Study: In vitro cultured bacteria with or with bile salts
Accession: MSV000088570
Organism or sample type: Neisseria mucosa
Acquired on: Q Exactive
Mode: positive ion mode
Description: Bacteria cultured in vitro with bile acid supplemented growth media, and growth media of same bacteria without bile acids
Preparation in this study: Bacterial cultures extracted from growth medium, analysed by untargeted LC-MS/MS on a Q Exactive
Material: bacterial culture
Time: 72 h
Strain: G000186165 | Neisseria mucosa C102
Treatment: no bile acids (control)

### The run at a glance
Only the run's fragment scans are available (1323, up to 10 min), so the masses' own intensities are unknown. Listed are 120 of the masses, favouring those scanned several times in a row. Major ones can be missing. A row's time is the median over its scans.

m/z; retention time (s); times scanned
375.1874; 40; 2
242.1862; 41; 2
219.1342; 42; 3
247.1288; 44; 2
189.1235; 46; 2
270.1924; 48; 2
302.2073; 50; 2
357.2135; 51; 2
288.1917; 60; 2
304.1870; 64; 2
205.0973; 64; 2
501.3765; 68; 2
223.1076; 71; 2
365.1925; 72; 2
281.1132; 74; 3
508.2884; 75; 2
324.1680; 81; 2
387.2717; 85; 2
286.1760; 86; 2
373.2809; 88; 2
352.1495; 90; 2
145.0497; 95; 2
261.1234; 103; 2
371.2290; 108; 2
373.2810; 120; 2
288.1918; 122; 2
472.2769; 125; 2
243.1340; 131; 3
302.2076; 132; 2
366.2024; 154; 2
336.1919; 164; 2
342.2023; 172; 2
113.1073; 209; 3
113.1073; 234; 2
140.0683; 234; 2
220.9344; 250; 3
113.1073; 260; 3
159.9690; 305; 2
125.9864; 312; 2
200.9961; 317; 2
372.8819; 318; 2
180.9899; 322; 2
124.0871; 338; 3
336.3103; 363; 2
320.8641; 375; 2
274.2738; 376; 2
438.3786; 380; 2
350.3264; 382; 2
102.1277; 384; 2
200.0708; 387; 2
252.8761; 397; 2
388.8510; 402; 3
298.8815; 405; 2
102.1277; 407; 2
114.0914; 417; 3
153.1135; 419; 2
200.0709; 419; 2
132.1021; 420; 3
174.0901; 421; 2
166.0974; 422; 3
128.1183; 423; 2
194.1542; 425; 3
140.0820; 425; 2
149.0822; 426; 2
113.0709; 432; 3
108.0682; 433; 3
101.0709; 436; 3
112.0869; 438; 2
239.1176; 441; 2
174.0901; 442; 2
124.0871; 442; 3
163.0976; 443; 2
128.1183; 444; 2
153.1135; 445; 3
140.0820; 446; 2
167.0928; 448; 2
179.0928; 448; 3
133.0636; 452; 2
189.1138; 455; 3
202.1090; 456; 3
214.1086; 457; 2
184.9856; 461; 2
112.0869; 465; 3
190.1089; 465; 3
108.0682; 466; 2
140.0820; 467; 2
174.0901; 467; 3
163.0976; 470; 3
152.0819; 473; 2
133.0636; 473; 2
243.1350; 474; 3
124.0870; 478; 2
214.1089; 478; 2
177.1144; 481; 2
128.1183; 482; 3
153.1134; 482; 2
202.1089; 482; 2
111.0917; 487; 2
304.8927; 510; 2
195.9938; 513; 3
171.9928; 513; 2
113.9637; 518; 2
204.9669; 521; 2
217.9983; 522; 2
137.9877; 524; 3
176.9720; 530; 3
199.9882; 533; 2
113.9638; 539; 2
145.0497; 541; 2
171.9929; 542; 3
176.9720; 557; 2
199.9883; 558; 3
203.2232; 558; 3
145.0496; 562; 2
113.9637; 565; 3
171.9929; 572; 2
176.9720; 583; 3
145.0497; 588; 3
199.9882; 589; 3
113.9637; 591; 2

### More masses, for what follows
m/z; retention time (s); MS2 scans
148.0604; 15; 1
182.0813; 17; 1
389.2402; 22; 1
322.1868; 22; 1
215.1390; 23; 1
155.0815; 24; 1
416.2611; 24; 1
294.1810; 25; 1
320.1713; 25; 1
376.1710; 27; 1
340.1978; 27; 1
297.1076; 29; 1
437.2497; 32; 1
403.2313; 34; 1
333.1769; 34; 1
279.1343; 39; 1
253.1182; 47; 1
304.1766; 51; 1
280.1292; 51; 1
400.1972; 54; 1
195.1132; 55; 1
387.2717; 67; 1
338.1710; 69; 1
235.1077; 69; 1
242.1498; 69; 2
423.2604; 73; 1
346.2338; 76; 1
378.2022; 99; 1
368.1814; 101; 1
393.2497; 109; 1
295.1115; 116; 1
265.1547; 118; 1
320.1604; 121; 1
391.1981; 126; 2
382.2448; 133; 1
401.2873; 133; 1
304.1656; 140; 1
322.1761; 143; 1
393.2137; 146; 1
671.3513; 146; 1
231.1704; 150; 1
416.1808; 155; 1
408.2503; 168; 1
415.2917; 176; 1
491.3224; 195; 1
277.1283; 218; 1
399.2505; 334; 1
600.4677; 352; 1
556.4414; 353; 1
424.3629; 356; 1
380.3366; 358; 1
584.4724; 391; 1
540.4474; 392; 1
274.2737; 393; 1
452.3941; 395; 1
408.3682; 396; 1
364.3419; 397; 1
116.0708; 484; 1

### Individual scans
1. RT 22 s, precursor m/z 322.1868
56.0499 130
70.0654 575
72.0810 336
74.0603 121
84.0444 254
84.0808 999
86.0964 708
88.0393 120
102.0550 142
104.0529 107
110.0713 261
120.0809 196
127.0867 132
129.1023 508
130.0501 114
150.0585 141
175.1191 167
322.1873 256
Tentatively N=C(N)NCCCC(NC(=O)C(N)Cc1ccccc1)C(=O)O or a related isomer (C15H23N5O3, [M+H]+). Confidence 0.51.
Peaks: 56.0499 C3H6N+ | 70.0654 C4H8N+ | 72.0810 C4H10N+ | 74.0603 C3H8NO+ | 84.0444 C4H6NO+ | 84.0808 C5H10N+ | 86.0964 C5H12N+ | 88.0393 C3H6NO2+ | 102.0550 C4H8NO2+ | 110.0713 C5H8N3+ | 120.0809 C8H10N+ | 127.0867 C6H11N2O+ | 129.1023 C6H13N2O+ | 130.0501 C5H8NO3+ | 175.1191 C6H15N4O2+ | 322.1873 C15H24N5O3+ (precursor)
Chance of each structure for C15H23N5O3 [M+H]+: N=C(N)NCCCC(NC(=O)C(N)Cc1ccccc1)C(=O)O 0.11 | not listed 0.89

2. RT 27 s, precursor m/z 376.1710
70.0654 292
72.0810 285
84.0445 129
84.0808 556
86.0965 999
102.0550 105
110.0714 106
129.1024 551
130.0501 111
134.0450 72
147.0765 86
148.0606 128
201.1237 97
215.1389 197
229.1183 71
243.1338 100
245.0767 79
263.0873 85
Tentatively Leu-Asp-Glu, CC(C)CC(N)C(=O)NC(CC(=O)O)C(=O)NC(CCC(=O)O)C(=O)O or a related isomer (C15H25N3O8, [M+H]+). Confidence 0.52. Class: Polypeptides.
Peaks: 70.0654 C4H8N+ | 72.0810 C4H10N+ | 84.0445 C4H6NO+ | 84.0808 C5H10N+ | 86.0965 C5H12N+ | 102.0550 C4H8NO2+ | 110.0714 C5H8N3+ | 129.1024 C6H13N2O+ | 130.0501 C5H8NO3+ | 134.0450 C4H8NO4+ | 147.0765 C5H11N2O3+ | 148.0606 C5H10NO4+ | 201.1237 C9H17N2O3+ | 215.1389 C10H19N2O3+ | 229.1183 C10H17N2O4+ | 243.1338 C11H19N2O4+ | 245.0767 C9H13N2O6+ | 263.0873 C9H15N2O7+
Chance of each structure for C15H25N3O8 [M+H]+: Leu-Asp-Glu, CC(C)CC(N)C(=O)NC(CC(=O)O)C(=O)NC(CCC(=O)O)C(=O)O 0.09 | Leu-Glu-Asp, CC(C)CC(N)C(=O)NC(CCC(=O)O)C(=O)NC(CC(=O)O)C(=O)O 0.08 | not listed 0.83

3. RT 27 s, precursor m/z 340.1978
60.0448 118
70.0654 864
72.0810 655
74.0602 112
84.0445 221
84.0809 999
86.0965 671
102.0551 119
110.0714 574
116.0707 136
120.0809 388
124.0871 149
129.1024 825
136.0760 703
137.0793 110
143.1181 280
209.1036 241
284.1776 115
Tentatively CCC(C)C(NC(=O)C(Cc1cnc[nH]1)NC(=O)C(C)N)C(=O)O or a related isomer (C15H25N5O4, [M+H]+). Confidence 0.51. Class: Polypeptides.
Peaks: 60.0448 C2H6NO+ | 70.0654 C4H8N+ | 72.0810 C4H10N+ | 74.0602 C3H8NO+ | 84.0445 C4H6NO+ | 84.0809 C5H10N+ | 86.0965 C5H12N+ | 102.0551 C4H8NO2+ | 110.0714 C5H8N3+ | 116.0707 C5H10NO2+ | 120.0809 C8H10N+ | 124.0871 C6H10N3+ | 129.1024 C6H13N2O+ | 136.0760 C8H10NO+ | 143.1181 C7H15N2O+ | 209.1036 C9H13N4O2+
Chance of each structure for C15H25N5O4 [M+H]+: CCC(C)C(NC(=O)C(Cc1cnc[nH]1)NC(=O)C(C)N)C(=O)O 0.11 | not listed 0.89

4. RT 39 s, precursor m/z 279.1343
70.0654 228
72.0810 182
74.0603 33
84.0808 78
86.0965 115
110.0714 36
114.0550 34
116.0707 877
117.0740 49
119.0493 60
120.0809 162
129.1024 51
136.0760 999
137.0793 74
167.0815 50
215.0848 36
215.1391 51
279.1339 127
Neutral formula C14H18N2O4 ([M+H]+); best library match tyrosyl-proline, SMILES NC(Cc1ccc(O)cc1)C(=O)N1CCCC1C(=O)O. Belongs to Organic acids and derivatives / Carboxylic acids and derivatives.
Peaks: 70.0654 C4H8N+ pyrrolinium (proline/pyrrolidine immonium) | 72.0810 C4H10N+ | 84.0808 C5H10N+ | 86.0965 C5H12N+ | 114.0550 C5H8NO2+ from *N1CCCC1C(=O)O | 116.0707 C5H10NO2+ from *N1CCCC1C(=O)O | 119.0493 C8H7O+ | 120.0809 C8H10N+ phenylalanine immonium | 136.0760 C8H10NO+ tyrosine immonium | 279.1339 C14H19N2O4+ (precursor)

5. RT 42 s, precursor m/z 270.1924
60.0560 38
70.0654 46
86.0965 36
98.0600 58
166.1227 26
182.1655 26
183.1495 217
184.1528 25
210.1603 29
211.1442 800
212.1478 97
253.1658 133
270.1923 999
Tentatively cyclo(L-Leu-Arg), CC(C)CC1NC(=O)C(CCCNC(=N)N)NC1=O or a related isomer (C12H23N5O2, [M+H]+). Confidence 0.51. Class: Carboxylic acids and derivatives.
Peaks: 70.0654 C4H8N+ | 86.0965 C5H12N+ | 98.0600 C5H8NO+ | 183.1495 C10H19N2O+ loss of C2H5N3O | 211.1442 C11H19N2O2+ loss of CH5N3 | 253.1658 C12H21N4O2+ loss of NH3 | 270.1923 C12H24N5O2+ (precursor)
Chance of each structure for C12H23N5O2 [M+H]+: cyclo(L-Leu-Arg), CC(C)CC1NC(=O)C(CCCNC(=N)N)NC1=O 0.36 | CCC(C)C1NC(=O)C(CCCNC(=N)N)NC1=O (in silico) 0.08 | not listed 0.56

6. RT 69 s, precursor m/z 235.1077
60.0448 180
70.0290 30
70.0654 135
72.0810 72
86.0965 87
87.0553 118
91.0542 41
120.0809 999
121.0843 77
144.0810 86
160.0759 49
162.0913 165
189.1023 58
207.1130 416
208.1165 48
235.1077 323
Tentatively CYCLO(-PHE-SER), O=C1NC(Cc2ccccc2)C(=O)NC1CO or a related isomer (C12H14N2O3, [M+H]+). Confidence 0.61. Class: Carboxylic acids and derivatives.
Peaks: 60.0448 C2H6NO+ | 70.0654 C4H8N+ | 72.0810 C4H10N+ | 87.0553 C3H7N2O+ | 91.0542 C7H7+ | 120.0809 C8H10N+ | 144.0810 C10H10N+ loss of C2H5NO3 | 160.0759 C10H10NO+ loss of C2H5NO2 | 162.0913 C10H12NO+ loss of C2H3NO2 | 189.1023 C11H13N2O+ loss of CH2O2 | 207.1130 C11H15N2O2+ loss of CO | 235.1077 C12H15N2O3+ (precursor)

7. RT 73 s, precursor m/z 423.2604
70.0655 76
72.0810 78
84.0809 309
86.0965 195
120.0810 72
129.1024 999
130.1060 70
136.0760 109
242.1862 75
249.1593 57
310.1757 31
Tentatively Lys-Leu-Tyr, CC(C)CC(NC(=O)C(N)CCCCN)C(=O)NC(Cc1ccc(O)cc1)C(=O)O or a related isomer (C21H34N4O5, [M+H]+). Confidence 0.53. Class: Polypeptides.
Peaks: 70.0655 C4H8N+ | 72.0810 C4H10N+ | 84.0809 C5H10N+ | 86.0965 C5H12N+ | 120.0810 C8H10N+ | 129.1024 C6H13N2O+ | 136.0760 C8H10NO+ | 242.1862 C12H24N3O2+ | 249.1593 C14H21N2O2+
Chance of each structure for C21H34N4O5 [M+H]+: Lys-Leu-Tyr, CC(C)CC(NC(=O)C(N)CCCCN)C(=O)NC(Cc1ccc(O)cc1)C(=O)O 0.24 | Lys-Ile-Tyr, CCC(C)C(NC(=O)C(N)CCCCN)C(=O)NC(Cc1ccc(O)cc1)C(=O)O 0.13 | Leu-Lys-Tyr, CC(C)CC(N)C(=O)NC(CCCCN)C(=O)NC(Cc1ccc(O)cc1)C(=O)O 0.11 | not listed 0.52

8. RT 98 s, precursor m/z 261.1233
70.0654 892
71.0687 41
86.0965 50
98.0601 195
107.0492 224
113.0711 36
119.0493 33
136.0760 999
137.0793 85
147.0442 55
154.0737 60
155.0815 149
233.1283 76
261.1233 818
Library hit: cyclo(tyrosyl-prolyl); C14H16N2O3; [M+H]+; O=C1C(Cc2ccc(O)cc2)N=C(O)C2CCCN12. Class: Organic acids and derivatives / Carboxylic acids and derivatives.
Peaks: 70.0654 C4H8N+ pyrrolinium (proline/pyrrolidine immonium) | 98.0601 C5H8NO+ | 107.0492 C7H7O+ hydroxybenzyl | 113.0711 C5H9N2O+ | 119.0493 C8H7O+ | 136.0760 C8H10NO+ tyrosine immonium | 147.0442 C9H7O2+ | 155.0815 C7H11N2O2+ from *C1N=C(O)C2CCCN2C1=O | 233.1283 C13H17N2O2+ loss of CO | 261.1233 C14H17N2O3+ (precursor)

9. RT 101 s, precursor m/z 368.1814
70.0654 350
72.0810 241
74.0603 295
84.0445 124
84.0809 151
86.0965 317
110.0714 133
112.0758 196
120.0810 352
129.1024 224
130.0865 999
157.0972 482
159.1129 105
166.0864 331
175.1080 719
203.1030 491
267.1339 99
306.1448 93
Tentatively Thr-Thr-Phe, CC(O)C(N)C(=O)NC(C(=O)NC(Cc1ccccc1)C(=O)O)C(C)O or a related isomer (C17H25N3O6, [M+H]+). Confidence 0.68. Class: Polypeptides.
Peaks: 70.0654 C4H8N+ | 72.0810 C4H10N+ | 74.0603 C3H8NO+ | 84.0445 C4H6NO+ | 84.0809 C5H10N+ | 86.0965 C5H12N+ | 110.0714 C5H8N3+ | 112.0758 C6H10NO+ | 120.0810 C8H10N+ | 129.1024 C6H13N2O+ | 130.0865 C6H12NO2+ | 157.0972 C7H13N2O2+ | 159.1129 C7H15N2O2+ | 166.0864 C9H12NO2+ | 175.1080 C7H15N2O3+ | 203.1030 C8H15N2O4+ | 267.1339 C13H19N2O4+ | 306.1448 C15H20N3O4+ loss of C2H6O2

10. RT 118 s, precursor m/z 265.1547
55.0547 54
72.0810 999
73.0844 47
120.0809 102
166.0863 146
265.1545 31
[M+H]+, C14H20N2O3, CC(C)C(N)C(=O)NC(Cc1ccccc1)C(=O)O, Valylphenylalanine [level 2]. Class: Carboxylic acids and derivatives.
Peaks: 55.0547 C4H7+ | 72.0810 C4H10N+ valine immonium | 120.0809 C8H10N+ phenylalanine immonium | 166.0863 C9H12NO2+ from *NC(Cc1ccccc1)C(=O)O | 265.1545 C14H21N2O3+ (precursor)

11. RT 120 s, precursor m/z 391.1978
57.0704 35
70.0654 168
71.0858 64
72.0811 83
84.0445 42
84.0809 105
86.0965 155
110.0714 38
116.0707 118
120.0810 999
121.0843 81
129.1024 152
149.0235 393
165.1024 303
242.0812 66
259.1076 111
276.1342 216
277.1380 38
Tentatively Phe-Gln-Pro, NC(=O)CCC(NC(=O)C(N)Cc1ccccc1)C(=O)N1CCCC1C(=O)O or a related isomer (C19H26N4O5, [M+H]+). Confidence 0.68. Class: Carboxylic acids and derivatives.
Peaks: 70.0654 C4H8N+ | 71.0858 C5H11+ | 72.0811 C4H10N+ | 84.0445 C4H6NO+ | 84.0809 C5H10N+ | 86.0965 C5H12N+ | 116.0707 C5H10NO2+ | 120.0810 C8H10N+ | 129.1024 C6H13N2O+ | 149.0235 C8H5O3+ | 165.1024 C9H13N2O+ | 242.0812 C14H12NO3+ | 259.1076 C14H15N2O3+ | 276.1342 C14H18N3O3+

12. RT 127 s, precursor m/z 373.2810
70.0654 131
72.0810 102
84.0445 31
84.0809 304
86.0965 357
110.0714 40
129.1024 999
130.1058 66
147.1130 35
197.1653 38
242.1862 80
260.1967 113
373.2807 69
Tentatively Lys-Ile-Leu, CCC(C)C(NC(=O)C(N)CCCCN)C(=O)NC(CC(C)C)C(=O)O or a related isomer (C18H36N4O4, [M+H]+). Confidence 0.52. Class: Polypeptides.
Peaks: 70.0654 C4H8N+ | 72.0810 C4H10N+ | 84.0809 C5H10N+ | 86.0965 C5H12N+ | 110.0714 C5H8N3+ | 129.1024 C6H13N2O+ | 242.1862 C12H24N3O2+ | 260.1967 C12H26N3O3+ | 373.2807 C18H37N4O4+ (precursor)

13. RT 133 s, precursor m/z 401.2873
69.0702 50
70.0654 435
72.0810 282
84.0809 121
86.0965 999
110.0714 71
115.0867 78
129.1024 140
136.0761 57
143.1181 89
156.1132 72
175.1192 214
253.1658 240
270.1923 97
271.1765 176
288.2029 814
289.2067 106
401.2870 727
Tentatively Ile-Arg-Leu, CCC(C)C(N)C(=O)NC(CCCN=C(N)N)C(=O)NC(CC(C)C)C(=O)O or a related isomer (C18H36N6O4, [M+H]+). Confidence 0.52. Class: Polypeptides.
Peaks: 69.0702 C5H9+ | 70.0654 C4H8N+ | 72.0810 C4H10N+ | 84.0809 C5H10N+ | 86.0965 C5H12N+ | 110.0714 C5H8N3+ | 115.0867 C5H11N2O+ | 129.1024 C6H13N2O+ | 136.0761 C8H10NO+ | 143.1181 C7H15N2O+ | 156.1132 C7H14N3O+ | 175.1192 C6H15N4O2+ | 253.1658 C12H21N4O2+ | 270.1923 C12H24N5O2+ | 271.1765 C12H23N4O3+ | 288.2029 C12H26N5O3+ | 401.2870 C18H37N6O4+ (precursor)

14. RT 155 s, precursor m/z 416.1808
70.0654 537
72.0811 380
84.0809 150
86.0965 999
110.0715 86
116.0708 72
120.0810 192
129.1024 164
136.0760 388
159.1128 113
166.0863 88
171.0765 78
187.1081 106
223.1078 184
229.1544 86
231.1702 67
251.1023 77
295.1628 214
Tentatively Tyr-Ser-Phe, NC(Cc1ccc(O)cc1)C(=O)NC(CO)C(=O)NC(Cc1ccccc1)C(=O)O or a related isomer (C21H25N3O6, [M+H]+). Confidence 0.52.
Peaks: 70.0654 C4H8N+ | 72.0811 C4H10N+ | 84.0809 C5H10N+ | 86.0965 C5H12N+ | 110.0715 C5H8N3+ | 116.0708 C5H10NO2+ | 120.0810 C8H10N+ | 129.1024 C6H13N2O+ | 136.0760 C8H10NO+ | 159.1128 C7H15N2O2+ | 166.0863 C9H12NO2+ | 171.0765 C7H11N2O3+ | 187.1081 C8H15N2O3+ | 223.1078 C11H15N2O3+ | 229.1544 C11H21N2O3+ | 251.1023 C12H15N2O4+
Chance of each structure for C21H25N3O6 [M+H]+: Tyr-Ser-Phe, NC(Cc1ccc(O)cc1)C(=O)NC(CO)C(=O)NC(Cc1ccccc1)C(=O)O 0.23 | Ser-Tyr-Phe, NC(CO)C(=O)NC(Cc1ccc(O)cc1)C(=O)NC(Cc1ccccc1)C(=O)O 0.05 | not listed 0.72

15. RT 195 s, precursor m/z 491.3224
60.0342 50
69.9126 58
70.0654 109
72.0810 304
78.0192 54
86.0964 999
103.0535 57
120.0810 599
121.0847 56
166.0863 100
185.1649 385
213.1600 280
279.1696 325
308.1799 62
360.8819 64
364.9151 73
Tentatively CC(C)CC(N)C(=O)NC(CC(C)C)C(=O)NC(C(=O)NC(Cc1ccccc1)C(=O)O)C(C)C or a related isomer (C26H42N4O5, [M+H]+). Confidence 0.53. Class: Polypeptides.
Peaks: 70.0654 C4H8N+ | 72.0810 C4H10N+ | 78.0192 CH4NO3+ | 86.0964 C5H12N+ | 103.0535 C8H7+ | 120.0810 C8H10N+ | 166.0863 C9H12NO2+ | 185.1649 C10H21N2O+ | 213.1600 C11H21N2O2+ | 279.1696 C15H23N2O3+

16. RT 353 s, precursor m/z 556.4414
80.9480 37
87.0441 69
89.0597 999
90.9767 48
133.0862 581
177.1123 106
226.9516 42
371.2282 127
[M+NH4]+ of C28H58O9; probably Octaethylene glycol monododecyl ether, CCCCCCCCCCCCOCCOCCOCCOCCOCCOCCOCCOCCO or a near isomer. Confidence 0.73. Class: Organooxygen compounds.
Peaks: 87.0441 C4H7O2+ | 89.0597 C4H9O2+ | 133.0862 C6H13O3+ | 177.1123 C8H17O4+ | 371.2282 C16H35O9+

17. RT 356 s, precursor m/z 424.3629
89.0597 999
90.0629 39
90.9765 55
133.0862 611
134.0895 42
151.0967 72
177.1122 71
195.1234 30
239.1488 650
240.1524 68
[M+NH4]+ of C22H46O6; probably Laureth-5, CCCCCCCCCCCCOCCOCCOCCOCCOCCO or a near isomer. Confidence 0.78. Class: Organooxygen compounds.
Peaks: 151.0967 C6H15O4+ | 239.1488 C10H23O6+
Chance of each structure for C22H46O6 [M+NH4]+: Laureth-5, CCCCCCCCCCCCOCCOCCOCCOCCOCCO 0.49 | CCCCCCCCCCC(C)OCCOCCOCCOCCOCCO 0.17 | CCCCCCCCCC(CC)OCCOCCOCCOCCOCCO 0.09 | CCCCCCCC(CCCC)OCCOCCOCCOCCOCCO 0.04 | not listed 0.21

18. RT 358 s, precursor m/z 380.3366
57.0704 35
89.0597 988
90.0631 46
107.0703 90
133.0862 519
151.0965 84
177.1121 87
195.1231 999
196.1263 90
Tentatively 3,6,9,12-Tetraoxatetracosan-1-ol, CCCCCCCCCCCCOCCOCCOCCOCCO or a related isomer (C20H42O5, [M+NH4]+). Confidence 0.69. Class: Organooxygen compounds.
Peaks: 107.0703 C4H11O3+ | 151.0965 C6H15O4+ | 195.1231 C8H19O5+

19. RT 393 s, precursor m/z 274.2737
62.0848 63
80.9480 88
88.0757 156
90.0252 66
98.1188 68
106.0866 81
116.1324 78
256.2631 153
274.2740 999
Tentatively Lauryldiethanolamine, CCCCCCCCCCCCN(CCO)CCO or a related isomer (C16H35NO2, [M+H]+). Confidence 0.66.
Peaks: 88.0757 C4H10NO+ | 106.0866 C4H12NO2+ | 256.2631 C16H34NO+ loss of H2O | 274.2740 C16H36NO2+ (precursor)

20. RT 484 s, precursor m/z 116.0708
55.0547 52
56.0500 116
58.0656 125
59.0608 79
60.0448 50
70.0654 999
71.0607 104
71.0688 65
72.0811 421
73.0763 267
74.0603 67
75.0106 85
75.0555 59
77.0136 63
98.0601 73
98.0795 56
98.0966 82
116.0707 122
Likely Proline, O=C(O)C1CCCN1 (C5H9NO2, [M+H]+). Confidence 0.70.
Peaks: 55.0547 C4H7+ loss of CH3NO2 | 56.0500 C3H6N+ loss of C2H4O2 | 58.0656 C3H8N+ loss of C2H2O2 | 60.0448 C2H6NO+ loss of C3H4O | 70.0654 C4H8N+ pyrrolinium (proline/pyrrolidine immonium) | 72.0811 C4H10N+ loss of CO2 | 74.0603 C3H8NO+ loss of C2H2O | 98.0601 C5H8NO+ loss of H2O | 116.0707 C5H10NO2+ (precursor)
Chance of each structure for C5H9NO2 [M+H]+: Proline, O=C(O)C1CCCN1 0.70 | 2-(prop-1-enylamino)acetic acid, CC=CNCC(=O)O 0.05 | not listed 0.25

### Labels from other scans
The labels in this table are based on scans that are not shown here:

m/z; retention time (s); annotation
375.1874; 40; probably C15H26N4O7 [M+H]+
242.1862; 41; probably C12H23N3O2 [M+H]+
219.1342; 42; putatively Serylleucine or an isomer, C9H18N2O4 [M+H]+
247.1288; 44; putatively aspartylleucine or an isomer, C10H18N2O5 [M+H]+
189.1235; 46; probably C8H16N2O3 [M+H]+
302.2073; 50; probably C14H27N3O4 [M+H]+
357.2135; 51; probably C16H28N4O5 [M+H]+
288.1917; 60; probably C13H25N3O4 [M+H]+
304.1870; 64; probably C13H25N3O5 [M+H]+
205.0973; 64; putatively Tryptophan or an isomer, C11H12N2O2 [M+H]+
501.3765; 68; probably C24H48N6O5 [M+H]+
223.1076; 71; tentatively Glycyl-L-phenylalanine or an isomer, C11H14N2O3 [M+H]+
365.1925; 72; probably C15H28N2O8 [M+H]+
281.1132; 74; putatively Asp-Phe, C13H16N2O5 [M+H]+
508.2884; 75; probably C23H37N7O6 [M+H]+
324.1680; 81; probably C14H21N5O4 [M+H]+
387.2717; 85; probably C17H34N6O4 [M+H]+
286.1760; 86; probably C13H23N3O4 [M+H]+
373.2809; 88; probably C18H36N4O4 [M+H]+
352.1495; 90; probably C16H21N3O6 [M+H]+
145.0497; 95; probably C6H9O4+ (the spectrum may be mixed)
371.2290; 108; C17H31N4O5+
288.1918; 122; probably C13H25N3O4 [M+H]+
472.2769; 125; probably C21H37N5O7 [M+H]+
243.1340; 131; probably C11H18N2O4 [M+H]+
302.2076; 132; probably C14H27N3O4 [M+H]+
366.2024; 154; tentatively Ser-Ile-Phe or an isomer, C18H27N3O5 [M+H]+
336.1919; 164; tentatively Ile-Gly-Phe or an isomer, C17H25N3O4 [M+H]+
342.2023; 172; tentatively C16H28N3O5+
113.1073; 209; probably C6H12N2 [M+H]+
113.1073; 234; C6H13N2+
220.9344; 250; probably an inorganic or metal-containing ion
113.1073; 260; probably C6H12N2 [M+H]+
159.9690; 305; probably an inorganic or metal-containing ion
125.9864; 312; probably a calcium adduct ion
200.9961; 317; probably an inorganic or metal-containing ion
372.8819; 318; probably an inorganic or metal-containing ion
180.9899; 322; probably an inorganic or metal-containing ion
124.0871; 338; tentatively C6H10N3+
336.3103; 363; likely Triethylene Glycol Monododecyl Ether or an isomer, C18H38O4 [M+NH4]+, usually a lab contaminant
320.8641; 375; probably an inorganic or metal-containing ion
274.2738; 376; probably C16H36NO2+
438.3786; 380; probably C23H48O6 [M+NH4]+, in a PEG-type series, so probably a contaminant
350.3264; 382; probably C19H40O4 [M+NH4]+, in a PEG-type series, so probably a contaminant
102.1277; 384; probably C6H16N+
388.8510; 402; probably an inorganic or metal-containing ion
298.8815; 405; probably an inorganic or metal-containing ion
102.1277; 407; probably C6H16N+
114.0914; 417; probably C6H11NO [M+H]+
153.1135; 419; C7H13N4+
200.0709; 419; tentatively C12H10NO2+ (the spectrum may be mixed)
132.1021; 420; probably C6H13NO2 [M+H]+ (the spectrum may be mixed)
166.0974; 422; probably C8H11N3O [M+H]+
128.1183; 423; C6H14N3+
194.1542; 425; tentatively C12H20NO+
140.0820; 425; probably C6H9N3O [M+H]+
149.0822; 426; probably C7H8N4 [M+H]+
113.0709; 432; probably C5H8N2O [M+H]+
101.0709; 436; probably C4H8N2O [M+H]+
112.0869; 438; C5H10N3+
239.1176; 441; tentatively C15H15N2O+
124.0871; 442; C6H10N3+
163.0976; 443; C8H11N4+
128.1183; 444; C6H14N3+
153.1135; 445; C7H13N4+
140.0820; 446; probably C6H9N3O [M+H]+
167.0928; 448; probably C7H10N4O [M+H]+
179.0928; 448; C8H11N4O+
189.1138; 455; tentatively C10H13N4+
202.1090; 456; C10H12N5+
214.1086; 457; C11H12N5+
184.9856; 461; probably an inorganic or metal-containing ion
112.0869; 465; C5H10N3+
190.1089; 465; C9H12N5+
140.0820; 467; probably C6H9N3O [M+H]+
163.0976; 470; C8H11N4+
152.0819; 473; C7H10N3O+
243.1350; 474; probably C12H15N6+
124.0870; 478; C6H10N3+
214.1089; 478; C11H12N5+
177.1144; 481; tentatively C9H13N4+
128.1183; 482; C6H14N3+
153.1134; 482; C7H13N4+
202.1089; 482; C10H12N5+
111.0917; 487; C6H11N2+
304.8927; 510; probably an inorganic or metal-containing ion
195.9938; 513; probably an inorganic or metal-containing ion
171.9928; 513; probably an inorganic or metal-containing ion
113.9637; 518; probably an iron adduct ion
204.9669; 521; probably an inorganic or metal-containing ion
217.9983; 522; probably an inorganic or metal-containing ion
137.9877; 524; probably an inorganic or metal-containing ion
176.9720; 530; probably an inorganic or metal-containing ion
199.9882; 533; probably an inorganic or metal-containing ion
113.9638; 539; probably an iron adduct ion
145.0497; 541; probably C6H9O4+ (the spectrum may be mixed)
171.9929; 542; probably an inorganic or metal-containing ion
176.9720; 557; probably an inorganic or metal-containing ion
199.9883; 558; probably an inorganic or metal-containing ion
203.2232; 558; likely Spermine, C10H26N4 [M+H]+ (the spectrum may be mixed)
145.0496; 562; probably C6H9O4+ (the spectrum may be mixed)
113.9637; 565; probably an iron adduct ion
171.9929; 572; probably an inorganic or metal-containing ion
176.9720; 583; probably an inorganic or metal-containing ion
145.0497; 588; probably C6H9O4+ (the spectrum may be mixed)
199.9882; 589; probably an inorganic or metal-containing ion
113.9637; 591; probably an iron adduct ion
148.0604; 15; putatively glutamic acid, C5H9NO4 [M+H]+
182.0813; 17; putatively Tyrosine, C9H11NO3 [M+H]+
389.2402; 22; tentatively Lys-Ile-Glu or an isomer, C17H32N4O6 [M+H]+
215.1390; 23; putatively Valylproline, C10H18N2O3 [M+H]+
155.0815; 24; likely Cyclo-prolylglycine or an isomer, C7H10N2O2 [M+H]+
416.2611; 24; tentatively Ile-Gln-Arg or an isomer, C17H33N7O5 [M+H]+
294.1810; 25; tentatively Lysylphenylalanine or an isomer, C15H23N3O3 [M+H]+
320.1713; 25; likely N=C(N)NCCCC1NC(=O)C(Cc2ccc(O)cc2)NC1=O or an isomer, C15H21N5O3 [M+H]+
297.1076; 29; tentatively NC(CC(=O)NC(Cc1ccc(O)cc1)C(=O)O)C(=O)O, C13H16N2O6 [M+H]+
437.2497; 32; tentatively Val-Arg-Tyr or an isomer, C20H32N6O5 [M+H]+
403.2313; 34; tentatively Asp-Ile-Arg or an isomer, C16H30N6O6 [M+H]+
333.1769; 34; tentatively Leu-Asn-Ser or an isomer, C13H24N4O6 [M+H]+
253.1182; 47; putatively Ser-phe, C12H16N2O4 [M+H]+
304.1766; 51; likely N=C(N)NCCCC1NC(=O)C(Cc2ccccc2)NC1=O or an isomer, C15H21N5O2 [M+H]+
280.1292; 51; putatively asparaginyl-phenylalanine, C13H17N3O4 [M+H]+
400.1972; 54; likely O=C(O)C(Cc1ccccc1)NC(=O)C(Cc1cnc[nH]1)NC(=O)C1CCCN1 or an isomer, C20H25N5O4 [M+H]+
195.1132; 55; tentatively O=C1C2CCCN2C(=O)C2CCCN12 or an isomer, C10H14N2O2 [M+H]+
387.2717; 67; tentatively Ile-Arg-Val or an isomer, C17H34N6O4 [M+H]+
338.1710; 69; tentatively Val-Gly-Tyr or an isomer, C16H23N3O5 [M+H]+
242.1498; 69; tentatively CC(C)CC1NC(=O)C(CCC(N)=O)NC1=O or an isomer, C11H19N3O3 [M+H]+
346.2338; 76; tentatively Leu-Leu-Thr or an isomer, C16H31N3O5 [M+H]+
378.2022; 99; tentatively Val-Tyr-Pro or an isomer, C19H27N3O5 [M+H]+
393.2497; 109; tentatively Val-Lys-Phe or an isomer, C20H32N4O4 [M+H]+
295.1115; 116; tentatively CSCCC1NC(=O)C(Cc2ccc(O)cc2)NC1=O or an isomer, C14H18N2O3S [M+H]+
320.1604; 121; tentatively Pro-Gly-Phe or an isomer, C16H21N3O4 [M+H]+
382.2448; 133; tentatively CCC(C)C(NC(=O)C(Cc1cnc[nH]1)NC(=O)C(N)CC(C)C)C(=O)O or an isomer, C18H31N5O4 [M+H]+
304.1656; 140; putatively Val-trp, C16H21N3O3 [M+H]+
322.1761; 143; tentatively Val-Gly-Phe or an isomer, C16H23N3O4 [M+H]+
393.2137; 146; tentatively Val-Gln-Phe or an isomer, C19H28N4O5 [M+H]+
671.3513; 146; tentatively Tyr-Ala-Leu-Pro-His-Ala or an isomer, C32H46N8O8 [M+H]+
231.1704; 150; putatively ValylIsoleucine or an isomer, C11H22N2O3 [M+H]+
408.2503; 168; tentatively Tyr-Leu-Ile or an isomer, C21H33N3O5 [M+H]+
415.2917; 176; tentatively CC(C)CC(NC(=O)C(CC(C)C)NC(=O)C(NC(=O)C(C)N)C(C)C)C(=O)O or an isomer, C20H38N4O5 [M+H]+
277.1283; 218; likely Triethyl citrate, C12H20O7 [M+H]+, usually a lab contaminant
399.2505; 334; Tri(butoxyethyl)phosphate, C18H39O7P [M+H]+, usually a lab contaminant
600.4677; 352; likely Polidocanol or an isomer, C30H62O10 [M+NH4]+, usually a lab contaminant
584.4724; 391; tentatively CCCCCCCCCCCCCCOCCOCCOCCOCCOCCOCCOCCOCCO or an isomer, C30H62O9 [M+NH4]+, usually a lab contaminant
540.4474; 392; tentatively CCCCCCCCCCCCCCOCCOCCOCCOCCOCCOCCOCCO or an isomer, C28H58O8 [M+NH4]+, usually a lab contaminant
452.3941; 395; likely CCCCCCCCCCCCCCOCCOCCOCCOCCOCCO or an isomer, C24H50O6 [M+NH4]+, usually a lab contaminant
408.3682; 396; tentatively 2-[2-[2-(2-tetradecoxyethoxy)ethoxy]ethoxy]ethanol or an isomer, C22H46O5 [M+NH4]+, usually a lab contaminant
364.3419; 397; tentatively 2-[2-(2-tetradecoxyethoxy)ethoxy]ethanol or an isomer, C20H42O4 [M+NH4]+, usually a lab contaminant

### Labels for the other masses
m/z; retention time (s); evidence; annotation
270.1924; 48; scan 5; tentatively cyclo(L-Leu-Arg) or an isomer, C12H23N5O2 [M+H]+
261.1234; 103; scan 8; putatively cyclo(tyrosyl-prolyl), C14H16N2O3 [M+H]+
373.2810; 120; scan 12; tentatively Lys-Ile-Leu or an isomer, C18H36N4O4 [M+H]+
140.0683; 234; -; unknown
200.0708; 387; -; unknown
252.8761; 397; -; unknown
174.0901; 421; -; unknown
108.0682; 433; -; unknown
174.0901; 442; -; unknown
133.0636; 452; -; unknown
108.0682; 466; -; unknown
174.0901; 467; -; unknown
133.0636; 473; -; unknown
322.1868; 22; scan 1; tentatively N=C(N)NCCCC(NC(=O)C(N)Cc1ccccc1)C(=O)O or an isomer, C15H23N5O3 [M+H]+
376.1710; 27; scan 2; tentatively Leu-Asp-Glu or an isomer, C15H25N3O8 [M+H]+
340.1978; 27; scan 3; tentatively CCC(C)C(NC(=O)C(Cc1cnc[nH]1)NC(=O)C(C)N)C(=O)O or an isomer, C15H25N5O4 [M+H]+
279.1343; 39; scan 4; putatively tyrosyl-proline, C14H18N2O4 [M+H]+
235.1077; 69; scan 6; tentatively CYCLO(-PHE-SER) or an isomer, C12H14N2O3 [M+H]+
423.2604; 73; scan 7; tentatively Lys-Leu-Tyr or an isomer, C21H34N4O5 [M+H]+
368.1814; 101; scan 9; tentatively Thr-Thr-Phe or an isomer, C17H25N3O6 [M+H]+
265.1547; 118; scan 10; putatively Valylphenylalanine, C14H20N2O3 [M+H]+
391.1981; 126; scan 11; tentatively Phe-Gln-Pro or an isomer, C19H26N4O5 [M+H]+
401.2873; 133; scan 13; tentatively Ile-Arg-Leu or an isomer, C18H36N6O4 [M+H]+
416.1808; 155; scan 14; tentatively Tyr-Ser-Phe or an isomer, C21H25N3O6 [M+H]+
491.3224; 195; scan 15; tentatively CC(C)CC(N)C(=O)NC(CC(C)C)C(=O)NC(C(=O)NC(Cc1ccccc1)C(=O)O)C(C)C or an isomer, C26H42N4O5 [M+H]+
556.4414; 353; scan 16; likely Octaethylene glycol monododecyl ether or an isomer, C28H58O9 [M+NH4]+, usually a lab contaminant
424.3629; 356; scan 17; likely Laureth-5 or an isomer, C22H46O6 [M+NH4]+, usually a lab contaminant
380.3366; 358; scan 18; tentatively 3,6,9,12-Tetraoxatetracosan-1-ol or an isomer, C20H42O5 [M+NH4]+, usually a lab contaminant
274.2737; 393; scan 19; tentatively Lauryldiethanolamine or an isomer, C16H35NO2 [M+H]+, usually a lab contaminant
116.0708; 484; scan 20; likely Proline, C5H9NO2 [M+H]+

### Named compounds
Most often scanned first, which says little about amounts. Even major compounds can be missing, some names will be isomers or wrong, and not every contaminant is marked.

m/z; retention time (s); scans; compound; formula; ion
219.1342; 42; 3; putatively Serylleucine or an isomer; C9H18N2O4; [M+H]+
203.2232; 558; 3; likely Spermine (the spectrum may be mixed); C10H26N4; [M+H]+
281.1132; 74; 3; putatively Asp-Phe; C13H16N2O5; [M+H]+
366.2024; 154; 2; tentatively Ser-Ile-Phe or an isomer; C18H27N3O5; [M+H]+
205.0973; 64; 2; putatively Tryptophan or an isomer; C11H12N2O2; [M+H]+
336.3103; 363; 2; likely Triethylene Glycol Monododecyl Ether or an isomer, usually a lab contaminant; C18H38O4; [M+NH4]+
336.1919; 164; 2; tentatively Ile-Gly-Phe or an isomer; C17H25N3O4; [M+H]+
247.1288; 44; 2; putatively aspartylleucine or an isomer; C10H18N2O5; [M+H]+
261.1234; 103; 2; putatively cyclo(tyrosyl-prolyl); C14H16N2O3; [M+H]+
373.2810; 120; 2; tentatively Lys-Ile-Leu or an isomer; C18H36N4O4; [M+H]+
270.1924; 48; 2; tentatively cyclo(L-Leu-Arg) or an isomer; C12H23N5O2; [M+H]+
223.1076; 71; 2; tentatively Glycyl-L-phenylalanine or an isomer; C11H14N2O3; [M+H]+
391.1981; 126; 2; tentatively Phe-Gln-Pro or an isomer; C19H26N4O5; [M+H]+
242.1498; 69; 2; tentatively CC(C)CC1NC(=O)C(CCC(N)=O)NC1=O or an isomer; C11H19N3O3; [M+H]+
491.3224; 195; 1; tentatively CC(C)CC(N)C(=O)NC(CC(C)C)C(=O)NC(C(=O)NC(Cc1ccccc1)C(=O)O)C(C)C or an isomer; C26H42N4O5; [M+H]+
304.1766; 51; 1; likely N=C(N)NCCCC1NC(=O)C(Cc2ccccc2)NC1=O or an isomer; C15H21N5O2; [M+H]+
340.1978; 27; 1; tentatively CCC(C)C(NC(=O)C(Cc1cnc[nH]1)NC(=O)C(C)N)C(=O)O or an isomer; C15H25N5O4; [M+H]+
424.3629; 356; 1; likely Laureth-5 or an isomer, usually a lab contaminant; C22H46O6; [M+NH4]+
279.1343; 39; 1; putatively tyrosyl-proline; C14H18N2O4; [M+H]+
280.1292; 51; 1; putatively asparaginyl-phenylalanine; C13H17N3O4; [M+H]+
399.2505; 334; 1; Tri(butoxyethyl)phosphate, usually a lab contaminant; C18H39O7P; [M+H]+
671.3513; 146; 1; tentatively Tyr-Ala-Leu-Pro-His-Ala or an isomer; C32H46N8O8; [M+H]+
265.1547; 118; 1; putatively Valylphenylalanine; C14H20N2O3; [M+H]+
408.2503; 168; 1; tentatively Tyr-Leu-Ile or an isomer; C21H33N3O5; [M+H]+
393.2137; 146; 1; tentatively Val-Gln-Phe or an isomer; C19H28N4O5; [M+H]+
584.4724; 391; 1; tentatively CCCCCCCCCCCCCCOCCOCCOCCOCCOCCOCCOCCOCCO or an isomer, usually a lab contaminant; C30H62O9; [M+NH4]+
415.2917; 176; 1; tentatively CC(C)CC(NC(=O)C(CC(C)C)NC(=O)C(NC(=O)C(C)N)C(C)C)C(=O)O or an isomer; C20H38N4O5; [M+H]+
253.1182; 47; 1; putatively Ser-phe; C12H16N2O4; [M+H]+
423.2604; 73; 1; tentatively Lys-Leu-Tyr or an isomer; C21H34N4O5; [M+H]+
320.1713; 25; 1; likely N=C(N)NCCCC1NC(=O)C(Cc2ccc(O)cc2)NC1=O or an isomer; C15H21N5O3; [M+H]+
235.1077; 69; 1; tentatively CYCLO(-PHE-SER) or an isomer; C12H14N2O3; [M+H]+
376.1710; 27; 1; tentatively Leu-Asp-Glu or an isomer; C15H25N3O8; [M+H]+
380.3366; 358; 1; tentatively 3,6,9,12-Tetraoxatetracosan-1-ol or an isomer, usually a lab contaminant; C20H42O5; [M+NH4]+
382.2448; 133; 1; tentatively CCC(C)C(NC(=O)C(Cc1cnc[nH]1)NC(=O)C(N)CC(C)C)C(=O)O or an isomer; C18H31N5O4; [M+H]+
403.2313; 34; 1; tentatively Asp-Ile-Arg or an isomer; C16H30N6O6; [M+H]+
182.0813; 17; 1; putatively Tyrosine; C9H11NO3; [M+H]+
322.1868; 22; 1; tentatively N=C(N)NCCCC(NC(=O)C(N)Cc1ccccc1)C(=O)O or an isomer; C15H23N5O3; [M+H]+
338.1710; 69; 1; tentatively Val-Gly-Tyr or an isomer; C16H23N3O5; [M+H]+
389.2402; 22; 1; tentatively Lys-Ile-Glu or an isomer; C17H32N4O6; [M+H]+
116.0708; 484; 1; likely Proline; C5H9NO2; [M+H]+
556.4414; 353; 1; likely Octaethylene glycol monododecyl ether or an isomer, usually a lab contaminant; C28H58O9; [M+NH4]+
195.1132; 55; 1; tentatively O=C1C2CCCN2C(=O)C2CCCN12 or an isomer; C10H14N2O2; [M+H]+
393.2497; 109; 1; tentatively Val-Lys-Phe or an isomer; C20H32N4O4; [M+H]+
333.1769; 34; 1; tentatively Leu-Asn-Ser or an isomer; C13H24N4O6; [M+H]+
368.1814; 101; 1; tentatively Thr-Thr-Phe or an isomer; C17H25N3O6; [M+H]+
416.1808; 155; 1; tentatively Tyr-Ser-Phe or an isomer; C21H25N3O6; [M+H]+
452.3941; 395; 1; likely CCCCCCCCCCCCCCOCCOCCOCCOCCOCCO or an isomer, usually a lab contaminant; C24H50O6; [M+NH4]+
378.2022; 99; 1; tentatively Val-Tyr-Pro or an isomer; C19H27N3O5; [M+H]+
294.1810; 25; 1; tentatively Lysylphenylalanine or an isomer; C15H23N3O3; [M+H]+
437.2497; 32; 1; tentatively Val-Arg-Tyr or an isomer; C20H32N6O5; [M+H]+
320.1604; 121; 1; tentatively Pro-Gly-Phe or an isomer; C16H21N3O4; [M+H]+
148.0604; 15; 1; putatively glutamic acid; C5H9NO4; [M+H]+
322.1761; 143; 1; tentatively Val-Gly-Phe or an isomer; C16H23N3O4; [M+H]+
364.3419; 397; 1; tentatively 2-[2-(2-tetradecoxyethoxy)ethoxy]ethanol or an isomer, usually a lab contaminant; C20H42O4; [M+NH4]+
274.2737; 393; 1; tentatively Lauryldiethanolamine or an isomer, usually a lab contaminant; C16H35NO2; [M+H]+
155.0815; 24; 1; likely Cyclo-prolylglycine or an isomer; C7H10N2O2; [M+H]+
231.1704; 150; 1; putatively ValylIsoleucine or an isomer; C11H22N2O3; [M+H]+
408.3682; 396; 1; tentatively 2-[2-[2-(2-tetradecoxyethoxy)ethoxy]ethoxy]ethanol or an isomer, usually a lab contaminant; C22H46O5; [M+NH4]+
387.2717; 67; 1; tentatively Ile-Arg-Val or an isomer; C17H34N6O4; [M+H]+
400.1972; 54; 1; likely O=C(O)C(Cc1ccccc1)NC(=O)C(Cc1cnc[nH]1)NC(=O)C1CCCN1 or an isomer; C20H25N5O4; [M+H]+
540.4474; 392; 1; tentatively CCCCCCCCCCCCCCOCCOCCOCCOCCOCCOCCOCCO or an isomer, usually a lab contaminant; C28H58O8; [M+NH4]+
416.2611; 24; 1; tentatively Ile-Gln-Arg or an isomer; C17H33N7O5; [M+H]+
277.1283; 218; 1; likely Triethyl citrate, usually a lab contaminant; C12H20O7; [M+H]+
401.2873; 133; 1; tentatively Ile-Arg-Leu or an isomer; C18H36N6O4; [M+H]+
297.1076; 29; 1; tentatively NC(CC(=O)NC(Cc1ccc(O)cc1)C(=O)O)C(=O)O; C13H16N2O6; [M+H]+
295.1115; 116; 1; tentatively CSCCC1NC(=O)C(Cc2ccc(O)cc2)NC1=O or an isomer; C14H18N2O3S; [M+H]+
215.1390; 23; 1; putatively Valylproline; C10H18N2O3; [M+H]+
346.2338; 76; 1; tentatively Leu-Leu-Thr or an isomer; C16H31N3O5; [M+H]+
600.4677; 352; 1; likely Polidocanol or an isomer, usually a lab contaminant; C30H62O10; [M+NH4]+
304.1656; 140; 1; putatively Val-trp; C16H21N3O3; [M+H]+